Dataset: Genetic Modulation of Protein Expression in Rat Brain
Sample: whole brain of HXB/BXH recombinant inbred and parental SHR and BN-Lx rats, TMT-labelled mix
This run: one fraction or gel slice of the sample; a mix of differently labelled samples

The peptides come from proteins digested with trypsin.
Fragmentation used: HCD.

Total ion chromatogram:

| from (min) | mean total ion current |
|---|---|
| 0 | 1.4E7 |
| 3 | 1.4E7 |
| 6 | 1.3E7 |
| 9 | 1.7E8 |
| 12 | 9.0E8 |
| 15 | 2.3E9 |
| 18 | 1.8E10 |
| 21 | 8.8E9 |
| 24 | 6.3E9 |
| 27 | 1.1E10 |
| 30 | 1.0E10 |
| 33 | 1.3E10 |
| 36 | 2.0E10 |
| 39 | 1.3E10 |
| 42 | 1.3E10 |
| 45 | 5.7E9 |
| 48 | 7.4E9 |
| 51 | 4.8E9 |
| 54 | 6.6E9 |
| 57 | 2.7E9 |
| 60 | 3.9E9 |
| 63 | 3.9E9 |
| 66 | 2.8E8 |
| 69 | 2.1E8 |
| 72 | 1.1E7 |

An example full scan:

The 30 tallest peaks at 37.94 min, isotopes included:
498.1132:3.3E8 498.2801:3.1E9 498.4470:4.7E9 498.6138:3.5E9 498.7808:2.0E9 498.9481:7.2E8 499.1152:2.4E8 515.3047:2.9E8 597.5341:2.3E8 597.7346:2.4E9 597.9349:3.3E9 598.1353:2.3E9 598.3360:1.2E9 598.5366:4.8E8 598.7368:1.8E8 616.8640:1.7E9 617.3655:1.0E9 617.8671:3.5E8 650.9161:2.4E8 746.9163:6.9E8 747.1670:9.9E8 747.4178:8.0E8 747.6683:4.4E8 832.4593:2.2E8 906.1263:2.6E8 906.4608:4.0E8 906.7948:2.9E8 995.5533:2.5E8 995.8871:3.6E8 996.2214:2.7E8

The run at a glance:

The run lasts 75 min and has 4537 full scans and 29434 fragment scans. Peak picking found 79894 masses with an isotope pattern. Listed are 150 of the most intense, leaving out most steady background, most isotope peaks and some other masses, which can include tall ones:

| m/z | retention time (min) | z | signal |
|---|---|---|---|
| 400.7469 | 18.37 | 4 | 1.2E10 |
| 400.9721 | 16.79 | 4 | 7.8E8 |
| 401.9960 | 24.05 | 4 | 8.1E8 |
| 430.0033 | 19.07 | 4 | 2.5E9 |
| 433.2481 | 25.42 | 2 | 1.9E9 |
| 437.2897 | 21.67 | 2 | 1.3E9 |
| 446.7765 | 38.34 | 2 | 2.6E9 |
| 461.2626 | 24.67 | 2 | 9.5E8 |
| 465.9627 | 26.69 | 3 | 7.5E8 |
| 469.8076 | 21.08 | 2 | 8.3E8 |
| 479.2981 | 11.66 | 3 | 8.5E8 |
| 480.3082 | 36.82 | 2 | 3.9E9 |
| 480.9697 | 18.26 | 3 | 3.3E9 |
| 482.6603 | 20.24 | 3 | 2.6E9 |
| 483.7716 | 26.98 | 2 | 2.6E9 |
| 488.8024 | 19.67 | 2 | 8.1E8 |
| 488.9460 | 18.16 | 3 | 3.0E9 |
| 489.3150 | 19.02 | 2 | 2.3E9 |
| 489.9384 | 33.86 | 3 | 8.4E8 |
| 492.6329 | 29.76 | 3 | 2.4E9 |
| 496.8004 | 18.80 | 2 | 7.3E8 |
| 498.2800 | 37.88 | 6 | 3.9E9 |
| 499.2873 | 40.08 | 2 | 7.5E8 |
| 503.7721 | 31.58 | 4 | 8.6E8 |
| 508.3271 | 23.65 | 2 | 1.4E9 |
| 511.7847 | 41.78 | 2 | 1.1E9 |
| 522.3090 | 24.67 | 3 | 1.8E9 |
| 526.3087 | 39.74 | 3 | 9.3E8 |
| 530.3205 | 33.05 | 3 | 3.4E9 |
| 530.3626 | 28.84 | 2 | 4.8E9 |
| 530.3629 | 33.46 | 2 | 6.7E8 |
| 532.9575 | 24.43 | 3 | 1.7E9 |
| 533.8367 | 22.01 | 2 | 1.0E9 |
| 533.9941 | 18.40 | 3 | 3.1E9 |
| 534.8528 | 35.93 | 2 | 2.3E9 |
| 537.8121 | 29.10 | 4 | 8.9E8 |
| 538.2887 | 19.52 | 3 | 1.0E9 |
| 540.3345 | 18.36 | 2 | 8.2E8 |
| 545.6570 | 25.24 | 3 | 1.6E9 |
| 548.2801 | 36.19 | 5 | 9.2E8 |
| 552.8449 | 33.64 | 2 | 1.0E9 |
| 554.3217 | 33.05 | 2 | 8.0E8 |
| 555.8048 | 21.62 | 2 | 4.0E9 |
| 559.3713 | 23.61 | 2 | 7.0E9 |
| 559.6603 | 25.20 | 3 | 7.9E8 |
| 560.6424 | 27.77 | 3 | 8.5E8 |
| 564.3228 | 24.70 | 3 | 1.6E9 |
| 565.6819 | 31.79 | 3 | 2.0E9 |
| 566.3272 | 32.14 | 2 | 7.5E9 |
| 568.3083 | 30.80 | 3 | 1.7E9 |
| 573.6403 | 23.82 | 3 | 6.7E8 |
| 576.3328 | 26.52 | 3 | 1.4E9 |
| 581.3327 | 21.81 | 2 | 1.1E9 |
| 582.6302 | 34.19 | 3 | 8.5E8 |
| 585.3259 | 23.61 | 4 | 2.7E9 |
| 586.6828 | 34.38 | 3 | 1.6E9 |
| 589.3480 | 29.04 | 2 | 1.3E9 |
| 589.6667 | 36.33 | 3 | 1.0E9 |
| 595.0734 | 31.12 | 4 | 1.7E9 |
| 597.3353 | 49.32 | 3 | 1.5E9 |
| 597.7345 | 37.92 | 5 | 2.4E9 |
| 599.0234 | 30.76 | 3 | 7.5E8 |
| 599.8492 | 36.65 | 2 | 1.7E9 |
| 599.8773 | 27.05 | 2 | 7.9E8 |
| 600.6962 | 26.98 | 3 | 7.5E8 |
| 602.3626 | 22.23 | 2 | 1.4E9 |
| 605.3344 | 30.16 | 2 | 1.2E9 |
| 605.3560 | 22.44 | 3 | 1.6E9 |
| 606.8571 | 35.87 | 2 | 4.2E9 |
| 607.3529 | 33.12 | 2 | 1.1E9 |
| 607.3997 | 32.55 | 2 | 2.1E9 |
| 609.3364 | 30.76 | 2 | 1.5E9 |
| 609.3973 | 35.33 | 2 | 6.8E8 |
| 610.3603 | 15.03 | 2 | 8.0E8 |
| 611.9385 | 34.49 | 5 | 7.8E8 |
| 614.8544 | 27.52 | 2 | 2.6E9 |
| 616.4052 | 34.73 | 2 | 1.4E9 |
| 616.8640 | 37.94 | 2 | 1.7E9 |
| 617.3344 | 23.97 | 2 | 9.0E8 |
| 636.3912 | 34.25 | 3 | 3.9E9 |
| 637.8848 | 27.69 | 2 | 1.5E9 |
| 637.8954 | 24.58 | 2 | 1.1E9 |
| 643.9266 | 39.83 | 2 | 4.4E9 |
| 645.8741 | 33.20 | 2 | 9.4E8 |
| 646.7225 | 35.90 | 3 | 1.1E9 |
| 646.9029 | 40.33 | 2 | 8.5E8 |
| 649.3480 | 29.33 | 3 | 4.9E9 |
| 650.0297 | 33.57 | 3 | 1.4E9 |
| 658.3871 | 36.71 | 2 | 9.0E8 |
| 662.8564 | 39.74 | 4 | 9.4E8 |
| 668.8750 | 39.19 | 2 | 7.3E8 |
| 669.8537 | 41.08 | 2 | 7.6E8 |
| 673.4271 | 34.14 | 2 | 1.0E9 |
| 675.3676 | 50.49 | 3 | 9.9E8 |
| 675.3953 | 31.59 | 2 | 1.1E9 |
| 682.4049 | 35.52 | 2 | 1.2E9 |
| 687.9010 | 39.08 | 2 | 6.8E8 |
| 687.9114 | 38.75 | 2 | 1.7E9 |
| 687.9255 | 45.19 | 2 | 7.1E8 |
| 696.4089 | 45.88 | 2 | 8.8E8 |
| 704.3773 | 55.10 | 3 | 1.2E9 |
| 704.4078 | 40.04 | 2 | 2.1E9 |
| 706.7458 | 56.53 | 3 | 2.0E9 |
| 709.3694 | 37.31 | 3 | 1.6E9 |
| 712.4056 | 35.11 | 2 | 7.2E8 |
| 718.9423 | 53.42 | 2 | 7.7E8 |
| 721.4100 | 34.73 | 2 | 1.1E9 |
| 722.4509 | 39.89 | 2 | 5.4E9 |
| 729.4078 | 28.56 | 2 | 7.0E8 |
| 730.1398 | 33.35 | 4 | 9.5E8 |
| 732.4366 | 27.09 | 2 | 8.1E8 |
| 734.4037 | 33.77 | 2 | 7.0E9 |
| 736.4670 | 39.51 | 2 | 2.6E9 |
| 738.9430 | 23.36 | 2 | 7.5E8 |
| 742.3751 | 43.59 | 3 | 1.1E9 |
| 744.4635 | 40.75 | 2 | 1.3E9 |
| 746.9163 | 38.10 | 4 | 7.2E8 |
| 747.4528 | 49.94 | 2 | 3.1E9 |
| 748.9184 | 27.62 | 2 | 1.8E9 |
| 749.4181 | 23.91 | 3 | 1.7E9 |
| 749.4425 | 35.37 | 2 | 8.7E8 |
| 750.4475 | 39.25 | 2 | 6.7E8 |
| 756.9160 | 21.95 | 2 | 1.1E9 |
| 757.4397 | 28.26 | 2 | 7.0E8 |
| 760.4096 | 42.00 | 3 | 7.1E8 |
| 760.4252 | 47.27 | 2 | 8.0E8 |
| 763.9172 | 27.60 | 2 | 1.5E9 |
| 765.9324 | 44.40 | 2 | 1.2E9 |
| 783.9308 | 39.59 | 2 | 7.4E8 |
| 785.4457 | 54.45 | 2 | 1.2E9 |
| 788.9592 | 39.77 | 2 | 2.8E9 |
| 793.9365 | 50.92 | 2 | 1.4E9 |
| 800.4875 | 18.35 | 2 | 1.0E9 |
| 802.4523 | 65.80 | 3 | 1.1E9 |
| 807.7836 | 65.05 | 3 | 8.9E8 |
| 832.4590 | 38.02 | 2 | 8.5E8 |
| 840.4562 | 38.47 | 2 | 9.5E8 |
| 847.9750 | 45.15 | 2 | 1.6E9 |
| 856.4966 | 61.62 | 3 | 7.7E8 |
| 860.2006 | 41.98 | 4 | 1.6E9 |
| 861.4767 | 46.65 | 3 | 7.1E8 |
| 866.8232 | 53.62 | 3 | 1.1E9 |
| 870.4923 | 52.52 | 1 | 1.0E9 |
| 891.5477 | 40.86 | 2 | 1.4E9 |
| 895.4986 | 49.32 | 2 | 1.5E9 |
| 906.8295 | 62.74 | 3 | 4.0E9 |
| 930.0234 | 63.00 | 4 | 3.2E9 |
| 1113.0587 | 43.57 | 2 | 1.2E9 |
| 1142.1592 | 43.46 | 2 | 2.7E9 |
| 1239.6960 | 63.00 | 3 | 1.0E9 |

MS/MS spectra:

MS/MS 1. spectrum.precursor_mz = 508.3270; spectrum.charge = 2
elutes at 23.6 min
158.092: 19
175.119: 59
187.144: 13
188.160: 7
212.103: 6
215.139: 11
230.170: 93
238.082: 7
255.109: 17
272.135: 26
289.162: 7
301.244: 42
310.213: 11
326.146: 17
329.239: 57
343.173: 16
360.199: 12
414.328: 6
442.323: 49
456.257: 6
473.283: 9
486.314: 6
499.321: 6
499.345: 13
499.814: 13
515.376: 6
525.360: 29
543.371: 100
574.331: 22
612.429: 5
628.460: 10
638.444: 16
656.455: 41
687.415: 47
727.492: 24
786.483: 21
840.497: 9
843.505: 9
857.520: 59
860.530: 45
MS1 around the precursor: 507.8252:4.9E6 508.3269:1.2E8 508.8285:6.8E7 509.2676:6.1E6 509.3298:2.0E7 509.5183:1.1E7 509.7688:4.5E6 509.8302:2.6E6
Annotation: 158.092 y(1)-NH3, 175.119 y(1), 187.144 IT-CO internal, 215.139 IT internal, 230.170 cleaved tag, 272.135 y(2)-NH3, 289.162 y(2), 301.244 a(1), 329.239 b(1), 343.173 y(3)-NH3, 360.199 y(3), 414.328 a(2), 442.323 b(2), 456.257 y(4)-NH3, 473.283 y(4), 499.321 prec-H2O++, 499.814 prec-NH3++, 515.376 a(3), 525.360 b(3)-H2O, 543.371 b(3), 574.331 y(5), 628.460 a(4), 638.444 b(4)-H2O, 656.455 b(4), 687.415 y(6), 727.492 b(5)
Candidates:
* (+229.16)-VITIANR	0.99
Source protein: Dihydropyrimidinase-related protein 5 (Dpysl5, Q9JHU0)

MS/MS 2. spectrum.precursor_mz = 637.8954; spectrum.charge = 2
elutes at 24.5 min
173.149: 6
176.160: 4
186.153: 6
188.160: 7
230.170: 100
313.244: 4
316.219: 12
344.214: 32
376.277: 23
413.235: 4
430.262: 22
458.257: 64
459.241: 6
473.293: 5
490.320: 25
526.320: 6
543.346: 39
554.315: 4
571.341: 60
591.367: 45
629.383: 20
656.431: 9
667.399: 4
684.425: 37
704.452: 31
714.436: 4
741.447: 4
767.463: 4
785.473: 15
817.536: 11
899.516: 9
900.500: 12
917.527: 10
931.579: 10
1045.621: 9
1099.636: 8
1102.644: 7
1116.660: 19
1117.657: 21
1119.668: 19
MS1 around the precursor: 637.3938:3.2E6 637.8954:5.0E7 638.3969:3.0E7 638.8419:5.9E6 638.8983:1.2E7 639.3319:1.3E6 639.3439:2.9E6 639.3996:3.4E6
Annotation: 230.170 cleaved tag, 316.219 a(1), 344.214 b(1), 376.277 y(1), 430.262 a(2), 458.257 b(2), 473.293 y(2)-NH3, 490.320 y(2), 543.346 a(3), 554.315 b(3)-NH3, 571.341 b(3), 591.367 y(3), 629.383 prec-NH3++, 656.431 a(4), 667.399 b(4)-NH3, 684.425 b(4), 704.452 y(4), 767.463 b(5)-H2O, 785.473 b(5), 817.536 y(5), 899.516 b(6), 931.579 y(6)
Candidates:
* (+229.16)-NNLLTNK(+229.16)	0.99
Source protein: Guanine deaminase (Gda, Q9WTT6)

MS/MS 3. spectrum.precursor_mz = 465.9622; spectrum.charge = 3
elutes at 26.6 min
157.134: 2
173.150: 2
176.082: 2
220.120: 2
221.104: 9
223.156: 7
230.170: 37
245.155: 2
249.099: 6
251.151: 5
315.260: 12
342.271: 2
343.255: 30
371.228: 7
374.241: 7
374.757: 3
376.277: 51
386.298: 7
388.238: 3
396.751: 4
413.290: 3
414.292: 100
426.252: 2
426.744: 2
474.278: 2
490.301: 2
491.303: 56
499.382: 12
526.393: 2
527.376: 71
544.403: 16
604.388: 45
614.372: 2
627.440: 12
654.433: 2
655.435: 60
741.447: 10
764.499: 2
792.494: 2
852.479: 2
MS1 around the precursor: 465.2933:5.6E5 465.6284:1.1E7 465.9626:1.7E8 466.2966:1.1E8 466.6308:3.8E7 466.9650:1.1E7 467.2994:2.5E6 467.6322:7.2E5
Annotation: 223.156 HL-CO internal, 230.170 cleaved tag, 251.151 HL internal, 315.260 a(1), 343.255 b(1), 371.228 y(4)++, 376.277 y(1), 386.298 a(2), 388.238 b(5)-NH3++, 396.751 b(5)++, 414.292 b(2), 426.252 y(5)-H2O++, 426.744 y(5)-NH3++, 474.278 y(2)-NH3, 491.303 y(2), 499.382 a(3), 527.376 b(3), 604.388 y(3), 627.440 a(4), 655.435 b(4), 741.447 y(4), 764.499 a(5), 792.494 b(5), 852.479 y(5)-NH3
Candidates:
* (+229.16)-IAIQHLDK(+229.16)	0.99
Source protein: T-complex protein 1 subunit epsilon (Cct5, Q68FQ0)

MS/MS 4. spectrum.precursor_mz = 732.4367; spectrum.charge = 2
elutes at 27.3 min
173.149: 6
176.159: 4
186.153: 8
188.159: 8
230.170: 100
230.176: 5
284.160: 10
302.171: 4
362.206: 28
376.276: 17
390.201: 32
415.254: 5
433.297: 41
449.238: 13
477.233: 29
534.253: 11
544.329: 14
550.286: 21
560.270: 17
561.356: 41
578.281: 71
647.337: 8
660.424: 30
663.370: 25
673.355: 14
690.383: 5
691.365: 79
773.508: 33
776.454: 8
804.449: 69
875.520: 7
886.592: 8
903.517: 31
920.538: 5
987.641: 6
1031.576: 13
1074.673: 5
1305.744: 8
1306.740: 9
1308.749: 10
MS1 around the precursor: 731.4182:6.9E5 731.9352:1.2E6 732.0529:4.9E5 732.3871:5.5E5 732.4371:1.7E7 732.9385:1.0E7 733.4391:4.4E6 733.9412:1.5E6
Annotation: 230.170 cleaved tag, 284.160 STI-H2O internal, 302.171 STI internal, 362.206 a(1), 376.276 y(1), 390.201 b(1), 415.254 STIL internal, 433.297 y(2), 449.238 a(2), 477.233 b(2), 544.329 y(3)-NH3, 550.286 a(3), 560.270 b(3)-H2O, 561.356 y(3), 578.281 b(3), 660.424 y(4), 663.370 a(4), 673.355 b(4)-H2O, 691.365 b(4), 773.508 y(5), 776.454 a(5), 804.449 b(5), 875.520 a(6), 886.592 y(6), 903.517 b(6), 987.641 y(7), 1031.576 b(7), 1074.673 y(8)
Candidates:
* (+229.16)-C(+57.02)STILVQGK(+229.16)	0.99
Source protein: Sodium/potassium-transporting ATPase subunit alpha-2 (Atp1a2, P06686)

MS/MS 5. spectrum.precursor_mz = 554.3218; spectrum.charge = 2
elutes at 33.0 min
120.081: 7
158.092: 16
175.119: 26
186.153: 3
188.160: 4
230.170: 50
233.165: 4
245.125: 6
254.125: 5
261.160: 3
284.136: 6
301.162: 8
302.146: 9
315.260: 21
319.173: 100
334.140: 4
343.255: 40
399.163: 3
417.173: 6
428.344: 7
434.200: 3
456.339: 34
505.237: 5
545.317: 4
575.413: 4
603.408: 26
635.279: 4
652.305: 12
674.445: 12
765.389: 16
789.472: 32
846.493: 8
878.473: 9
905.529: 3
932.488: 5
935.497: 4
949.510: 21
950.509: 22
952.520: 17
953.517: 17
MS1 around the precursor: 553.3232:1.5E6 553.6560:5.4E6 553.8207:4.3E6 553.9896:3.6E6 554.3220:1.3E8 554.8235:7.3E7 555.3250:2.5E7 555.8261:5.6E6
Annotation: 120.081 immonium F, 158.092 y(1)-NH3, 175.119 y(1), 230.170 cleaved tag, 233.165 IF-CO internal, 245.125 y(2)-NH3, 261.160 IF internal, 301.162 y(3)-H2O, 302.146 y(3)-NH3, 315.260 a(1), 319.173 y(3), 334.140 FAD internal, 343.255 b(1), 417.173 y(4)-NH3, 428.344 a(2), 434.200 y(4), 456.339 b(2), 505.237 y(5), 545.317 prec-H2O++, 575.413 a(3), 603.408 b(3), 635.279 y(6)-NH3, 652.305 y(6), 674.445 b(4), 765.389 y(7), 789.472 b(5), 846.493 b(6)
Candidates:
* (+229.16)-LIFADGSR	0.99
Source protein: Phosphoglucomutase-1 (Pgm1, P38652)

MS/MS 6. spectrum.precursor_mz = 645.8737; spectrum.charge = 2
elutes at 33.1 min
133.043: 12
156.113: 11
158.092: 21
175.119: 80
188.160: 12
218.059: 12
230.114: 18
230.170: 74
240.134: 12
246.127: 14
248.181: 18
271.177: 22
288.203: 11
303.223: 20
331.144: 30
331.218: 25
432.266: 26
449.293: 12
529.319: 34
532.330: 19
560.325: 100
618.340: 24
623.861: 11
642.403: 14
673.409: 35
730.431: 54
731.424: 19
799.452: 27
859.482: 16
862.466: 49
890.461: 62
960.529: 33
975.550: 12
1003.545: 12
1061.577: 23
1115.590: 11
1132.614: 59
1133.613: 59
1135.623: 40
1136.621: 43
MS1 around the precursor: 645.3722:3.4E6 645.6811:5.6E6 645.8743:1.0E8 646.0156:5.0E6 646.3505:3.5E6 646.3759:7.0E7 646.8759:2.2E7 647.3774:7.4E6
Annotation: 133.043 immonium C(cam), 158.092 y(1)-NH3, 175.119 y(1), 218.059 GC(+57.02) internal, 230.114 TQ internal, 230.170 cleaved tag, 271.177 y(2)-NH3, 288.203 y(2), 303.223 a(1), 331.144 IGC(+57.02) internal, 331.218 b(1), 432.266 b(2), 532.330 a(3), 560.325 b(3), 618.340 y(5), 673.409 b(4), 730.431 b(5), 731.424 y(6), 859.482 y(7), 862.466 a(6), 890.461 b(6), 960.529 y(8), 975.550 a(7), 1003.545 b(7)
Candidates:
* (+229.16)-TTQIGC(+57.02)LLR	0.99
Source protein: AP-2 complex subunit alpha-2 (Ap2a2, P18484)

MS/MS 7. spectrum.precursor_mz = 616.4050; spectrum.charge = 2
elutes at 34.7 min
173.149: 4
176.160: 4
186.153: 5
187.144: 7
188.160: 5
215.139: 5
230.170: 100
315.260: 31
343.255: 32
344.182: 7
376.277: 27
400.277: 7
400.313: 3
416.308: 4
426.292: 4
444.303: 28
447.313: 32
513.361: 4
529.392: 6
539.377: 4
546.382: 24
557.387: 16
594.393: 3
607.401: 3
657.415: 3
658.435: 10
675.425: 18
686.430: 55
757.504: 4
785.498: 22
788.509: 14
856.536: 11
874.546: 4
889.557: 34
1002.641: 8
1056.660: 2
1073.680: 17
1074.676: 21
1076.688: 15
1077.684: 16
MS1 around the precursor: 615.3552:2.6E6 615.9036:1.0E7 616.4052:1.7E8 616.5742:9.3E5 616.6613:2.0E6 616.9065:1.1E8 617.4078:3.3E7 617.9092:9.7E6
Annotation: 187.144 TL-CO internal, 215.139 TL internal, 230.170 cleaved tag, 315.260 a(1), 343.255 b(1), 344.182 TLE internal, 376.277 y(1), 416.308 a(2), 426.292 b(2)-H2O, 444.303 b(2), 447.313 y(2), 529.392 a(3), 539.377 b(3)-H2O, 546.382 y(3), 557.387 b(3), 607.401 prec-H2O++, 657.415 y(4)-H2O, 658.435 a(4), 675.425 y(4), 686.430 b(4), 757.504 a(5), 785.498 b(5), 788.509 y(5), 856.536 b(6), 889.557 y(6)
Candidates:
* (+229.16)-ITLEVAK(+229.16)	0.99
Source protein: V-type proton ATPase catalytic subunit A (Atp6v1a, A0A1W2Q641)

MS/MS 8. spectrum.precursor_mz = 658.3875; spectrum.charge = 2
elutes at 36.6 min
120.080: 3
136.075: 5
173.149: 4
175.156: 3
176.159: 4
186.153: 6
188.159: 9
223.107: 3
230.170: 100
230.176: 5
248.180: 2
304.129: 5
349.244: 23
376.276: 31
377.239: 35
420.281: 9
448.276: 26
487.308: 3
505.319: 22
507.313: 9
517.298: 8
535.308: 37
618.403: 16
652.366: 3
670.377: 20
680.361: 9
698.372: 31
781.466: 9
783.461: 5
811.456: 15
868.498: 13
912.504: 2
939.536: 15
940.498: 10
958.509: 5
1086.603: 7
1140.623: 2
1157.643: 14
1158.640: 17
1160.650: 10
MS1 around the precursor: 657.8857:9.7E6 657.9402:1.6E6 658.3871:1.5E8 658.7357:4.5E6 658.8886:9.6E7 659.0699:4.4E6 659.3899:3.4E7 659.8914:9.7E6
Annotation: 120.080 immonium F, 136.075 immonium Y, 230.170 cleaved tag, 349.244 a(1), 376.276 y(1), 377.239 b(1), 420.281 a(2), 448.276 b(2), 487.308 y(2)-H2O, 505.319 y(2), 507.313 a(3), 517.298 b(3)-H2O, 535.308 b(3), 618.403 y(3), 670.377 a(4), 680.361 b(4)-H2O, 698.372 b(4), 781.466 y(4), 783.461 a(5), 811.456 b(5), 868.498 y(5), 912.504 a(6), 939.536 y(6), 940.498 b(6)
Candidates:
* (+229.16)-FASYIEK(+229.16)	0.99
Source protein: Glial fibrillary acidic protein (Gfap, P47819)

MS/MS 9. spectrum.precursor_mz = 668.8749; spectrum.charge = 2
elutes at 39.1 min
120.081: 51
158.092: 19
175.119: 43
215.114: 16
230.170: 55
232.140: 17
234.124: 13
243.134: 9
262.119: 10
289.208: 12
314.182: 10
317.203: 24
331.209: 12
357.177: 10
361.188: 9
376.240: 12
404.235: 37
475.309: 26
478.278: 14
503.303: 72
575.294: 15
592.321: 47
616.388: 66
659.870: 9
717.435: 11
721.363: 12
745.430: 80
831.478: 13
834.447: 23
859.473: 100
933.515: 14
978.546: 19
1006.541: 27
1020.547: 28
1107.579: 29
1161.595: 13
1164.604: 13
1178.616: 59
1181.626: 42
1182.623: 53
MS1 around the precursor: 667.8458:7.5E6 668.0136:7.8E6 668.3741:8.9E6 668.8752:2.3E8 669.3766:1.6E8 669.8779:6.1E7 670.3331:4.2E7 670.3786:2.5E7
Annotation: 120.081 immonium F, 158.092 y(1)-NH3, 175.119 y(1), 215.114 y(2)-NH3, 230.170 cleaved tag, 232.140 y(2), 234.124 NF-CO internal, 243.134 LE internal, 262.119 NF internal, 289.208 a(1), 314.182 y(3)-NH3, 317.203 b(1), 331.209 y(3), 357.177 LEN internal, 361.188 y(6)++, 376.240 a(2), 404.235 b(2), 475.309 a(3), 478.278 y(4), 503.303 b(3), 575.294 y(5)-NH3, 592.321 y(5), 616.388 b(4), 659.870 prec-H2O++, 717.435 a(5), 721.363 y(6), 745.430 b(5), 831.478 a(6), 834.447 y(7), 859.473 b(6), 933.515 y(8), 978.546 a(7), 1006.541 b(7), 1020.547 y(9)
Candidates:
* (+229.16)-SSVLENFVGR	0.99
Source protein: Dynamin-1 (Dnm1, P21575) (or a close relative)

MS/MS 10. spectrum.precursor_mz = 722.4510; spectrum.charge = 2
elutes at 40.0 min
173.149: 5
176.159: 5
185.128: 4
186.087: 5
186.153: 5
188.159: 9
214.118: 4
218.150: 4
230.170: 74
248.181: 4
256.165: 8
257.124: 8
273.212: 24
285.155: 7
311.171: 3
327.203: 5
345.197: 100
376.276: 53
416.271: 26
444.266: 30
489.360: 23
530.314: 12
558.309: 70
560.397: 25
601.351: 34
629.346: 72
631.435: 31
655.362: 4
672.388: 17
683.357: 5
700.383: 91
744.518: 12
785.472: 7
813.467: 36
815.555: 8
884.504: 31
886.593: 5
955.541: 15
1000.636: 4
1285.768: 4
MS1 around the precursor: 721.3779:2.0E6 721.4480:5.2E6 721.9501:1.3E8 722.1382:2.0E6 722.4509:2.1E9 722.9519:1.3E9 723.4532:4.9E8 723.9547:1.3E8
Annotation: 185.128 AI internal, 186.087 NA internal, 214.118 VN internal, 230.170 cleaved tag, 256.165 AAI internal, 257.124 NAA internal, 285.155 VNA internal, 327.203 AAIA internal, 345.197 b(1), 376.276 y(1), 416.271 a(2), 444.266 b(2), 489.360 y(2), 530.314 a(3), 558.309 b(3), 560.397 y(3), 601.351 a(4), 629.346 b(4), 631.435 y(4), 672.388 a(5), 683.357 b(5)-NH3, 700.383 b(5), 744.518 y(5), 785.472 a(6), 813.467 b(6), 815.555 y(6), 884.504 b(7), 886.593 y(7), 955.541 b(8), 1000.636 y(8)
Candidates:
* (+229.16)-DVNAAIAAIK(+229.16)	0.99
Source protein: Tubulin alpha-4A chain (Tuba4a, Q5XIF6)

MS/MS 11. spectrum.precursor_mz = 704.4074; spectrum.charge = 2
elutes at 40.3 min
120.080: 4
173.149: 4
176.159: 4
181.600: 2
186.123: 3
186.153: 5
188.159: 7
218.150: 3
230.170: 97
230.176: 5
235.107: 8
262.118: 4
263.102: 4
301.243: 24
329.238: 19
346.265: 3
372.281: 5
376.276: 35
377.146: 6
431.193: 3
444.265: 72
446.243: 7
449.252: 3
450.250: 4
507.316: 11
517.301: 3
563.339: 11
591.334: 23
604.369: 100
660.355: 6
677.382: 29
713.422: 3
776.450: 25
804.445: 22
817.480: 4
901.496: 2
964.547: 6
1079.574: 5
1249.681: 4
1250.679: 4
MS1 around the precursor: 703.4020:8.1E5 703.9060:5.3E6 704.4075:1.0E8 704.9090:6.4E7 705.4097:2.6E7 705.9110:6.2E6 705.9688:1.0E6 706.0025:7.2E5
Annotation: 120.080 immonium F, 230.170 cleaved tag, 235.107 DF-CO internal, 262.118 FN internal, 263.102 DF internal, 301.243 a(1), 329.238 b(1), 376.276 y(1), 377.146 DFN internal, 444.265 b(2), 507.316 y(2), 563.339 a(3), 591.334 b(3), 604.369 y(3), 776.450 a(5), 804.445 b(5), 817.480 y(5), 901.496 b(6), 964.547 y(6), 1079.574 y(7)
Candidates:
* (+229.16)-VDFNVPMK(+229.16)	0.99
Source protein: Phosphoglycerate kinase 1 (Pgk1, P16617)

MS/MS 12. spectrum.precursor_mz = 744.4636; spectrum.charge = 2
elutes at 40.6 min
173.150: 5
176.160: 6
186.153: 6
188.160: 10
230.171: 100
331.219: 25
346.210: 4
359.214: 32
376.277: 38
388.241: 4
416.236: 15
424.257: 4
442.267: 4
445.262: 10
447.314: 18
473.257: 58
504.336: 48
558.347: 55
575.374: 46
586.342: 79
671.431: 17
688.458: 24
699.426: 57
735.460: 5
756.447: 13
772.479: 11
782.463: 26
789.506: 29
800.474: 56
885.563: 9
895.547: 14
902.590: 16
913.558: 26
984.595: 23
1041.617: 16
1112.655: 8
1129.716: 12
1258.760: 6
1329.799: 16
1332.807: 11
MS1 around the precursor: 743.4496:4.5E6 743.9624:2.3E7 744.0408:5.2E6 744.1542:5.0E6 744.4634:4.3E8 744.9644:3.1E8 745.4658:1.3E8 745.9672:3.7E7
Annotation: 230.171 cleaved tag, 331.219 a(1), 359.214 b(1), 376.277 y(1), 388.241 a(2), 416.236 b(2), 445.262 a(3), 447.314 y(2), 473.257 b(3), 504.336 y(3), 558.347 y(4)-NH3, 575.374 y(4), 586.342 b(4), 671.431 y(5)-NH3, 688.458 y(5), 699.426 b(5), 735.460 prec-H2O++, 772.479 y(6)-NH3, 782.463 b(6)-H2O, 789.506 y(6), 800.474 b(6), 885.563 y(7)-NH3, 895.547 b(7)-H2O, 902.590 y(7), 913.558 b(7), 984.595 b(8), 1041.617 b(9), 1112.655 b(10), 1129.716 y(10)
Candidates:
* (+229.16)-EGGLLTLAGAK(+229.16)	0.99
Source protein: Dihydropteridine reductase (Qdpr, P11348)

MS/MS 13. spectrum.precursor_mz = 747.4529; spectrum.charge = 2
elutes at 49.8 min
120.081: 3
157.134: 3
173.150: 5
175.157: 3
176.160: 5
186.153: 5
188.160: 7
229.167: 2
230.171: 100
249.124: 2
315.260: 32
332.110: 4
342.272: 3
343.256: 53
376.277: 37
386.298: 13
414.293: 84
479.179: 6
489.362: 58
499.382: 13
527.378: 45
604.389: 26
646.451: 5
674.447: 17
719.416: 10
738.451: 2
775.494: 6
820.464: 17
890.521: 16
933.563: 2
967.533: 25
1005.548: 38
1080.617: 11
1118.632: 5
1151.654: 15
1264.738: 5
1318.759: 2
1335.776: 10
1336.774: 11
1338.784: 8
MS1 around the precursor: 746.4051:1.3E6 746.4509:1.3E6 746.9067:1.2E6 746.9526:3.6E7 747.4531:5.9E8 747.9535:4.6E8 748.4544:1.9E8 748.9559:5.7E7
Annotation: 120.081 immonium F, 230.171 cleaved tag, 249.124 FT internal, 315.260 a(1), 332.110 TDD internal, 343.256 b(1), 376.277 y(1), 386.298 a(2), 414.293 b(2), 479.179 FTDD internal, 489.362 y(2), 499.382 a(3), 527.378 b(3), 604.389 y(3), 646.451 a(4), 674.447 b(4), 719.416 y(4), 738.451 prec-H2O++, 775.494 b(5), 820.464 y(5), 890.521 b(6), 967.533 y(6), 1005.548 b(7), 1080.617 y(7), 1118.632 b(8), 1151.654 y(8)
Candidates:
* (+229.16)-LAIFTDDIK(+229.16)	0.99
Source protein: Syntaxin-1B (Stx1b, P61265)

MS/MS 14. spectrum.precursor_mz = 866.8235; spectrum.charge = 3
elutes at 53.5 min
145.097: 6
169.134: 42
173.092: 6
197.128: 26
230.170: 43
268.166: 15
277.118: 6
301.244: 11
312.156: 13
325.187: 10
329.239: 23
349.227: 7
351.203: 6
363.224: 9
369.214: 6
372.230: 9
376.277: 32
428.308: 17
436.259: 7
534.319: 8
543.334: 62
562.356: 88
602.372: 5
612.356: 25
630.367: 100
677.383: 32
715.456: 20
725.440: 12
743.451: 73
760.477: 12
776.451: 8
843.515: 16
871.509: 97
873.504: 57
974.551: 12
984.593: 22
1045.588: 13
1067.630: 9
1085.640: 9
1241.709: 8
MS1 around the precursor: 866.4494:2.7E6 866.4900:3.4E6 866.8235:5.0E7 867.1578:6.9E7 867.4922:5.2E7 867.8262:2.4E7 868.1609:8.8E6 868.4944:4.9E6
Annotation: 145.097 TA-CO internal, 169.134 PV-CO internal, 173.092 TA internal, 197.128 PV internal, 230.170 cleaved tag, 268.166 PVA internal, 301.244 a(1), 312.156 PVD internal, 329.239 b(1), 369.214 PVAT internal, 376.277 y(1), 428.308 b(2), 543.334 b(3), 562.356 y(2), 602.372 a(4), 612.356 b(4)-H2O, 630.367 b(4), 677.383 y(3), 715.456 a(5), 725.440 b(5)-H2O, 743.451 b(5), 776.451 y(4), 843.515 a(6), 871.509 b(6), 873.504 y(5), 974.551 y(6), 984.593 b(7), 1045.588 y(7), 1067.630 b(8)-H2O, 1085.640 b(8), 1241.709 y(9)
Candidates:
* (+229.16)-VVDSLQLTASNPVATPVDWK(+229.16)	0.99
Source protein: Peroxiredoxin-6 (Prdx6, O35244)

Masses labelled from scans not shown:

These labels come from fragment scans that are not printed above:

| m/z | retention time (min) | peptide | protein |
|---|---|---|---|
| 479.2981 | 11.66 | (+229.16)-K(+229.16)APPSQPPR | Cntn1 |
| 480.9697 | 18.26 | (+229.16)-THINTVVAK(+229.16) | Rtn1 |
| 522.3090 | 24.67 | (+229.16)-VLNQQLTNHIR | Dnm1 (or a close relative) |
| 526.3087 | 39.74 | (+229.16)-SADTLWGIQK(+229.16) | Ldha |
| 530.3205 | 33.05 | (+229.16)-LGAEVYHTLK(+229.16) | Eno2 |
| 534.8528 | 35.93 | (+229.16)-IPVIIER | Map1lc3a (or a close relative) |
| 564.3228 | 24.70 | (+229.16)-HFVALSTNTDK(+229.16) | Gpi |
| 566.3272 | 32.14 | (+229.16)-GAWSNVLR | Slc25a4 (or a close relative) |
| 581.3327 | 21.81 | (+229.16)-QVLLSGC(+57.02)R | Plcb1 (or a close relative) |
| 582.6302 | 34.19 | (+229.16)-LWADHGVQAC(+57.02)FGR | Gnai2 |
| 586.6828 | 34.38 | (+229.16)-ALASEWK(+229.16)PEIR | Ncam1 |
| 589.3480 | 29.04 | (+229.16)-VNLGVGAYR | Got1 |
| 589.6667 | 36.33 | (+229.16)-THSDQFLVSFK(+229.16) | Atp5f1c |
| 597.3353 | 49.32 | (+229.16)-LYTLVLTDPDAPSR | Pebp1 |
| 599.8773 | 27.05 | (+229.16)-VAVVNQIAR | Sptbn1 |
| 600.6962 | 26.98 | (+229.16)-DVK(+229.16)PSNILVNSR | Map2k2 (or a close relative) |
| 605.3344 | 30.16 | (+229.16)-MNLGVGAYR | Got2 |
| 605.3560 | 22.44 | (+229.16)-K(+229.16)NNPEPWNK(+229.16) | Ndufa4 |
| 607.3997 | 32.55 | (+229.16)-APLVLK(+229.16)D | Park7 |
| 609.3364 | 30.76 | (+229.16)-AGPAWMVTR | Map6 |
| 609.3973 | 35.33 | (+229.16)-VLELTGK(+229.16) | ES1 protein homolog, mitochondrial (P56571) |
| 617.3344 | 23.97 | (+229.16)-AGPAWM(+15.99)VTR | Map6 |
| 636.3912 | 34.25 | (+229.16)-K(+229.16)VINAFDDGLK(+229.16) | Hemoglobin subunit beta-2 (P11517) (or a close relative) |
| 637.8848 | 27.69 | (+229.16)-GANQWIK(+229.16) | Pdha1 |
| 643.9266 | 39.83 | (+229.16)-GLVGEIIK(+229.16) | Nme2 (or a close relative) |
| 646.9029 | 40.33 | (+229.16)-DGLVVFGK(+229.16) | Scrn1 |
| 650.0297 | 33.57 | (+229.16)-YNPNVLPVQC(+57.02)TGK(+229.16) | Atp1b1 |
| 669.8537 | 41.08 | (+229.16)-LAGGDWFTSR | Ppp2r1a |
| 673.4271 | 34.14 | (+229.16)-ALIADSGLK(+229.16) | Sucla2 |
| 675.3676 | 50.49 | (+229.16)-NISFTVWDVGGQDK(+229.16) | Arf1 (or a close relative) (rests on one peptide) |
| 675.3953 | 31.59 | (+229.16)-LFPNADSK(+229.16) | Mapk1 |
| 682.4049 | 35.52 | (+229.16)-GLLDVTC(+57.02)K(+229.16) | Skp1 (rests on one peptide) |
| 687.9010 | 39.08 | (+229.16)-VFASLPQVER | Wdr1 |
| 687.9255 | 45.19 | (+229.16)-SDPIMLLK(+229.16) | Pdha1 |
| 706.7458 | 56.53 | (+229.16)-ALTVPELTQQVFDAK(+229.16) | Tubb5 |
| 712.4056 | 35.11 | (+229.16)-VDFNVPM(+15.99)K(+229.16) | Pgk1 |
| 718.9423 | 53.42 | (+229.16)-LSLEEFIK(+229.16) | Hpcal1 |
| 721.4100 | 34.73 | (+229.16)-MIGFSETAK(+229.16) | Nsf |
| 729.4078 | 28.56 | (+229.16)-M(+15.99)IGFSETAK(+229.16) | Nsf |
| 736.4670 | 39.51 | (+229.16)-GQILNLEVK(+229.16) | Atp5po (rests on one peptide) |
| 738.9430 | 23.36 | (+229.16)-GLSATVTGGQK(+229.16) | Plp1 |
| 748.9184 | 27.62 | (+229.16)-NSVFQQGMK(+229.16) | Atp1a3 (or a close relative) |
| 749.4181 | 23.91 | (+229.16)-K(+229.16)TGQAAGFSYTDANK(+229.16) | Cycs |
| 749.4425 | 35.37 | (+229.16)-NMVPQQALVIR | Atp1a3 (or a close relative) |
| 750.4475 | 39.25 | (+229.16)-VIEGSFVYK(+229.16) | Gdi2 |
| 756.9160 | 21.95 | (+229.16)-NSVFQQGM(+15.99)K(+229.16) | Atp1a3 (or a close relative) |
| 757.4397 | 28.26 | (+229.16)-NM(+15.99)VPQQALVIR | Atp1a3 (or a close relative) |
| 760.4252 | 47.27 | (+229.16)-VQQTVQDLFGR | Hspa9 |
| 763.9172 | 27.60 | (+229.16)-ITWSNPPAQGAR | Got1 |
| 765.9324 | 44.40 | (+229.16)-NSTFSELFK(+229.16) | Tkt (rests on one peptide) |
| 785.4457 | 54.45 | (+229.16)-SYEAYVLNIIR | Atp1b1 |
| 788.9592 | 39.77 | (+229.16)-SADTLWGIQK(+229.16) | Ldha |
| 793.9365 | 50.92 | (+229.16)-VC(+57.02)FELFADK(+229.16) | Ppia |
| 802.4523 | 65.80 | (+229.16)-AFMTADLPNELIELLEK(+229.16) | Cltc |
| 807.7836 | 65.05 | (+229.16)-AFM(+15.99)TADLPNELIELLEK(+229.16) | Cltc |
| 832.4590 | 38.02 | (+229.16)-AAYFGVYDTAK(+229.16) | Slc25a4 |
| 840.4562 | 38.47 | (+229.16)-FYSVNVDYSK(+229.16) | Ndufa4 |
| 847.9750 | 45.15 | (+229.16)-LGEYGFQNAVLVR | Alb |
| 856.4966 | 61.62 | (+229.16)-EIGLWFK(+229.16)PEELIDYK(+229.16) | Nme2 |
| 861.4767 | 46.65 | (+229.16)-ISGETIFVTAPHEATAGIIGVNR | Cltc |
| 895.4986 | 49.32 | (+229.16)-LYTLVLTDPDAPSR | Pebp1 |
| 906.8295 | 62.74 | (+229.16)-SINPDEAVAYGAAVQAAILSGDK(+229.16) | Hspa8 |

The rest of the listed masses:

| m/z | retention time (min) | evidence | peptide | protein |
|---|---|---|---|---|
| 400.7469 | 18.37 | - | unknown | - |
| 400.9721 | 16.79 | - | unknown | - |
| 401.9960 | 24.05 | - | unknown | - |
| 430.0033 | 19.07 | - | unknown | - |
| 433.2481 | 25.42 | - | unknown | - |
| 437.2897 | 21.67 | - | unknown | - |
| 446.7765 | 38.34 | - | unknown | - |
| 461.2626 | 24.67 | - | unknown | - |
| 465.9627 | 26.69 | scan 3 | (+229.16)-IAIQHLDK(+229.16) | Cct5 |
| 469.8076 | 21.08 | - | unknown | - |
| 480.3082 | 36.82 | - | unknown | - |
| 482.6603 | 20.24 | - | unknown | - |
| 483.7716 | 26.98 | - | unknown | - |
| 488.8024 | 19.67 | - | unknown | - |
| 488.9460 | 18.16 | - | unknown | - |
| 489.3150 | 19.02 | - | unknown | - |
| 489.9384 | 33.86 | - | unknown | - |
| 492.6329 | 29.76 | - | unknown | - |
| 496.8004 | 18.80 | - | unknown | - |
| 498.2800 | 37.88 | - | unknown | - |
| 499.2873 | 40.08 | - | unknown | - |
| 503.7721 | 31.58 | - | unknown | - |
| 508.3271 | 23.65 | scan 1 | (+229.16)-VITIANR | Dpysl5 |
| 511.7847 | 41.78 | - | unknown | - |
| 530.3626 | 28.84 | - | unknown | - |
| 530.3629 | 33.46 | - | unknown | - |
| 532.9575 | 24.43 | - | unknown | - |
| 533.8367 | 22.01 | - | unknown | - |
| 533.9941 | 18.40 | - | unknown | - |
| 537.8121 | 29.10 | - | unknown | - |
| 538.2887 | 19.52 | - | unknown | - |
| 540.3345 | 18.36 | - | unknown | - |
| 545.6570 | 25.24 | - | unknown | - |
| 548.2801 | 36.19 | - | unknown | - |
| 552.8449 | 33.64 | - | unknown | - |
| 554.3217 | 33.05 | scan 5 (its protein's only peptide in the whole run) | (+229.16)-LIFADGSR | Pgm1 (rests on one peptide) |
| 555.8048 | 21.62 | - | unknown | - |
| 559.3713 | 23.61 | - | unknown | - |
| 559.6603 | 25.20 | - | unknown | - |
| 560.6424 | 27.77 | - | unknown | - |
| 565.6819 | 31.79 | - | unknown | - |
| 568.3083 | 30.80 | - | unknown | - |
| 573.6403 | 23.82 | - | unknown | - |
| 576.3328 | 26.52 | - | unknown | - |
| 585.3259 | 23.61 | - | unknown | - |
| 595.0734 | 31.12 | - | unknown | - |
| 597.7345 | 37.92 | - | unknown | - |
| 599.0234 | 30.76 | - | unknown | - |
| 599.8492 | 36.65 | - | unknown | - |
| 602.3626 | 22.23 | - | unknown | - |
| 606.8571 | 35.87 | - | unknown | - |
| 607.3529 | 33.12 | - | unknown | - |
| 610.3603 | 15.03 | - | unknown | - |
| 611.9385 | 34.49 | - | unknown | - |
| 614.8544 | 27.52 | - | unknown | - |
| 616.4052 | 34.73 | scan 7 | (+229.16)-ITLEVAK(+229.16) | Atp6v1a |
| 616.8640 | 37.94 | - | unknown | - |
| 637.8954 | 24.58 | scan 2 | (+229.16)-NNLLTNK(+229.16) | Gda |
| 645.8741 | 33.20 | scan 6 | (+229.16)-TTQIGC(+57.02)LLR | Ap2a2 |
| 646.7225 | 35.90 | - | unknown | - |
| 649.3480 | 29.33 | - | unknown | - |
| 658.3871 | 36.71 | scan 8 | (+229.16)-FASYIEK(+229.16) | Gfap |
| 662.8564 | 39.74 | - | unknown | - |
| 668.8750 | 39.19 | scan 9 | (+229.16)-SSVLENFVGR | Dnm1 (or a close relative) |
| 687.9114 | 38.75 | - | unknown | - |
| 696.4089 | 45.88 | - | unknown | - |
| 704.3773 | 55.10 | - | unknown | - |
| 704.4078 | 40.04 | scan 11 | (+229.16)-VDFNVPMK(+229.16) | Pgk1 |
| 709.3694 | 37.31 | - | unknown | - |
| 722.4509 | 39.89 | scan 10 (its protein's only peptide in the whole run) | (+229.16)-DVNAAIAAIK(+229.16) | Tuba4a (rests on one peptide) |
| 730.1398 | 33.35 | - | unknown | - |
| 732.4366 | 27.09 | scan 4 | (+229.16)-C(+57.02)STILVQGK(+229.16) | Atp1a2 |
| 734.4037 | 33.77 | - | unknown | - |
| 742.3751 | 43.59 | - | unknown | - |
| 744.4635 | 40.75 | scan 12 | (+229.16)-EGGLLTLAGAK(+229.16) | Qdpr |
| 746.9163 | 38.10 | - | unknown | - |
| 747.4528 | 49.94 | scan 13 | (+229.16)-LAIFTDDIK(+229.16) | Stx1b |
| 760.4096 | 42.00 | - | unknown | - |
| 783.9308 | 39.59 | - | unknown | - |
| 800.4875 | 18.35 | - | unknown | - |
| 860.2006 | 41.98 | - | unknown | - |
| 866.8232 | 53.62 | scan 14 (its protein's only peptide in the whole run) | (+229.16)-VVDSLQLTASNPVATPVDWK(+229.16) | Prdx6 (rests on one peptide) |
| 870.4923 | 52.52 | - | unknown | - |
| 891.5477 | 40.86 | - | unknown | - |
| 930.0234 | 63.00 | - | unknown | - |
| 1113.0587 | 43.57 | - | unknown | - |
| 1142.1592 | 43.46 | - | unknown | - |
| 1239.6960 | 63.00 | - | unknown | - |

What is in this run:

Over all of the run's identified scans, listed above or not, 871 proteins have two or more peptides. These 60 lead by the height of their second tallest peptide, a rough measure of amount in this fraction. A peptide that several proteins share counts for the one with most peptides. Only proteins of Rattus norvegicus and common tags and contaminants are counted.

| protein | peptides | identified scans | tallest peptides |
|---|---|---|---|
| Aspartate aminotransferase, cytoplasmic (Got1, P13221) | 8 | 12 | 1.5E9 1.3E9 3.7E7 |
| Sodium/potassium-transporting ATPase subunit beta-1 (Atp1b1, P07340) | 3 | 7 | 1.4E9 1.2E9 1.1E6 |
| Cytochrome c oxidase subunit NDUFA4 (Ndufa4, A6IDY9) | 2 | 5 | 1.6E9 9.5E8 |
| Sodium/potassium-transporting ATPase subunit alpha-3 (Atp1a3, P06687) | 13 | 76 | 1.8E9 8.7E8 3.5E8 |
| ADP/ATP translocase 1 (Slc25a4, Q05962) | 7 | 13 | 7.5E9 8.5E8 2.1E8 |
| Nucleoside diphosphate kinase B (Nme2, P19804) | 3 | 9 | 4.4E9 7.7E8 7.4E6 |
| Dynamin-1 (Dnm1, P21575) | 11 | 12 | 1.8E9 7.3E8 1.1E7 |
| Clathrin heavy chain 1 (Cltc, P11442) | 13 | 38 | 1.1E9 7.1E8 4.4E8 |
| Pyruvate dehydrogenase E1 component subunit alpha, somatic form, mitochondrial (Pdha1, P26284) | 6 | 22 | 1.5E9 7.1E8 1.1E8 |
| Spectrin beta chain (Sptbn1, A6JQC5) | 13 | 15 | 7.9E8 6.7E8 3.7E8 |
| Neural cell adhesion molecule 1 (Ncam1, P13596) | 4 | 9 | 1.6E9 6.4E8 2.5E6 |
| ATP synthase F(1) complex catalytic subunit beta, mitochondrial (Atp5f1b, P10719) | 6 | 40 | 5.3E9 6.2E8 4.4E8 |
| Dihydropyrimidinase-related protein 5 (Dpysl5, Q9JHU0) | 2 | 2 | 1.4E9 5.5E8 |
| ATP-dependent 6-phosphofructokinase, platelet type (Pfkp, P47860) | 3 | 12 | 5.3E8 4.8E8 2.6E6 |
| Dihydropyrimidinase-related protein 2 (Dpysl2, P47942) | 5 | 13 | 1.4E9 4.7E8 2.0E6 |
| Gamma-enolase (Eno2, P07323) | 5 | 31 | 3.4E9 4.6E8 4.1E8 |
| Albumin (Alb, P02770) | 6 | 13 | 1.6E9 4.4E8 1.0E8 |
| T-complex protein 1 subunit zeta (Cct6a, F7ELS2) | 7 | 11 | 4.4E8 4.3E8 1.2E8 |
| Myelin proteolipid protein (Plp1, P60203) | 5 | 17 | 7.5E8 4.2E8 2.8E8 |
| Elongation factor 1-alpha 2 (Eef1a2, P62632) | 5 | 10 | 3.2E9 4.0E8 2.4E7 |
| Spectrin alpha chain, non-erythrocytic 1 (Sptan1, P16086) | 8 | 17 | 6.4E8 3.6E8 3.8E7 |
| V-type proton ATPase subunit C 1 (Atp6v1c1, Q5FVI6) | 5 | 6 | 4.1E8 3.6E8 9.5E6 |
| Plasma membrane calcium-transporting ATPase 2 (Atp2b2, P11506) (or a close relative) | 3 | 5 | 4.9E8 3.2E8 2.3E6 |
| NADH-ubiquinone oxidoreductase 75 kDa subunit, mitochondrial (Ndufs1, Q66HF1) | 8 | 10 | 6.4E8 3.1E8 8.0E7 |
| Heat shock 70 kDa protein 4L (Hspa4l, F7F2F3) | 6 | 10 | 3.6E8 3.1E8 1.0E8 |
| Heat shock cognate 71 kDa protein (Hspa8, P63018) | 12 | 28 | 4.0E9 3.0E8 2.1E8 |
| Contactin-1 (Cntn1, Q63198) | 5 | 11 | 8.5E8 3.0E8 1.5E8 |
| ATP-dependent 6-phosphofructokinase, liver type (Pfkl, P30835) | 7 | 9 | 3.0E8 2.9E8 3.2E7 |
| Small ribosomal subunit protein uS2 (Rpsa, P38983) | 2 | 2 | 6.0E8 2.9E8 |
| Protein kinase C and casein kinase substrate in neurons protein 1 (Pacsin1, Q9Z0W5) | 5 | 5 | 4.5E8 2.6E8 7.2E7 |
| Hemoglobin subunit beta-2 (P11517) | 4 | 7 | 3.9E9 2.5E8 3.3E6 |
| Tubulin alpha-1A chain (Tuba1a, P68370) (or a close relative) | 12 | 42 | 5.6E9 2.4E8 1.7E8 |
| T-complex protein 1 subunit epsilon (Cct5, Q68FQ0) | 6 | 8 | 7.5E8 2.4E8 1.5E8 |
| Aspartate aminotransferase, mitochondrial (Got2, P00507) | 7 | 18 | 1.2E9 2.3E8 8.4E7 |
| Prohibitin 1 (Phb1, P67779) | 2 | 2 | 3.1E8 2.3E8 |
| Clathrin coat assembly protein AP180 (Snap91, Q05140) | 5 | 13 | 4.9E8 2.1E8 2.6E7 |
| Guanine deaminase (Gda, Q9WTT6) | 5 | 6 | 1.1E9 2.1E8 2.0E7 |
| Pyruvate kinase PKM (Pkm, P11980) | 7 | 19 | 2.6E8 1.9E8 1.5E7 |
| Endoplasmic reticulum chaperone BiP (Hspa5, P06761) | 5 | 8 | 2.4E8 1.9E8 1.8E8 |
| Beta-soluble NSF attachment protein (Napb, P85969) | 5 | 7 | 6.3E8 1.9E8 3.1E7 |
| Delta(3,5)-Delta(2,4)-dienoyl-CoA isomerase, mitochondrial (Ech1, Q62651) | 2 | 2 | 2.2E8 1.9E8 |
| Dihydropteridine reductase (Qdpr, P11348) | 6 | 18 | 1.3E9 1.8E8 2.2E7 |
| Microtubule-associated protein 6 (Map6, Q63560) | 5 | 12 | 1.5E9 1.8E8 1.7E7 |
| Serine/threonine-protein kinase DCLK1 (Dclk1, A0A8I5ZWQ8) | 3 | 3 | 2.4E8 1.7E8 5.6E5 |
| Complement C3 (C3, P01026) | 2 | 2 | 2.5E8 1.7E8 |
| AP-2 complex subunit alpha-2 (Ap2a2, P18484) | 8 | 12 | 9.4E8 1.6E8 6.8E7 |
| F-actin-capping protein subunit beta (Capzb, Q5XI32) | 2 | 5 | 5.0E8 1.6E8 |
| Cytoplasmic dynein 1 heavy chain 1 (Dync1h1, P38650) | 18 | 22 | 4.2E8 1.5E8 8.8E7 |
| Small ribosomal subunit protein uS5 (Rps2, P27952) | 3 | 6 | 2.4E8 1.5E8 5.5E6 |
| Programmed cell death 6-interacting protein (Pdcd6ip, Q9QZA2) | 5 | 5 | 1.8E8 1.5E8 7.8E7 |
| Reticulon-3 (Rtn3, Q6RJR6) | 4 | 4 | 1.6E8 1.5E8 6.1E7 |
| DNA damage-binding protein 1 (Ddb1, Q9ESW0) | 2 | 3 | 1.6E8 1.5E8 |
| WD repeat-containing protein 1 (Wdr1, Q5RKI0) | 4 | 8 | 6.8E8 1.4E8 6.4E6 |
| Malic enzyme (Me3, A0A0G2K4C6) | 5 | 7 | 1.5E8 1.4E8 4.0E7 |
| Cullin-associated NEDD8-dissociated protein 1 (Cand1, P97536) | 4 | 6 | 5.6E8 1.4E8 2.9E7 |
| Vesicle-fusing ATPase (Nsf, Q9QUL6) | 7 | 54 | 1.1E9 1.3E8 1.3E8 |
| Cytoplasmic FMR1-interacting protein (Cyfip2, A0A0G2JT63) | 8 | 15 | 1.5E8 1.3E8 6.0E7 |
| Long-chain-fatty-acid--CoA ligase 6 (Acsl6, P33124) | 6 | 11 | 3.2E8 1.3E8 2.2E7 |
| Ankyrin 2 (Ank2, A0A0G2KAS9) | 5 | 6 | 2.6E8 1.3E8 7.9E6 |
| 1-phosphatidylinositol 4,5-bisphosphate phosphodiesterase beta-1 (Plcb1, P10687) | 4 | 6 | 1.1E9 1.3E8 1.4E7 |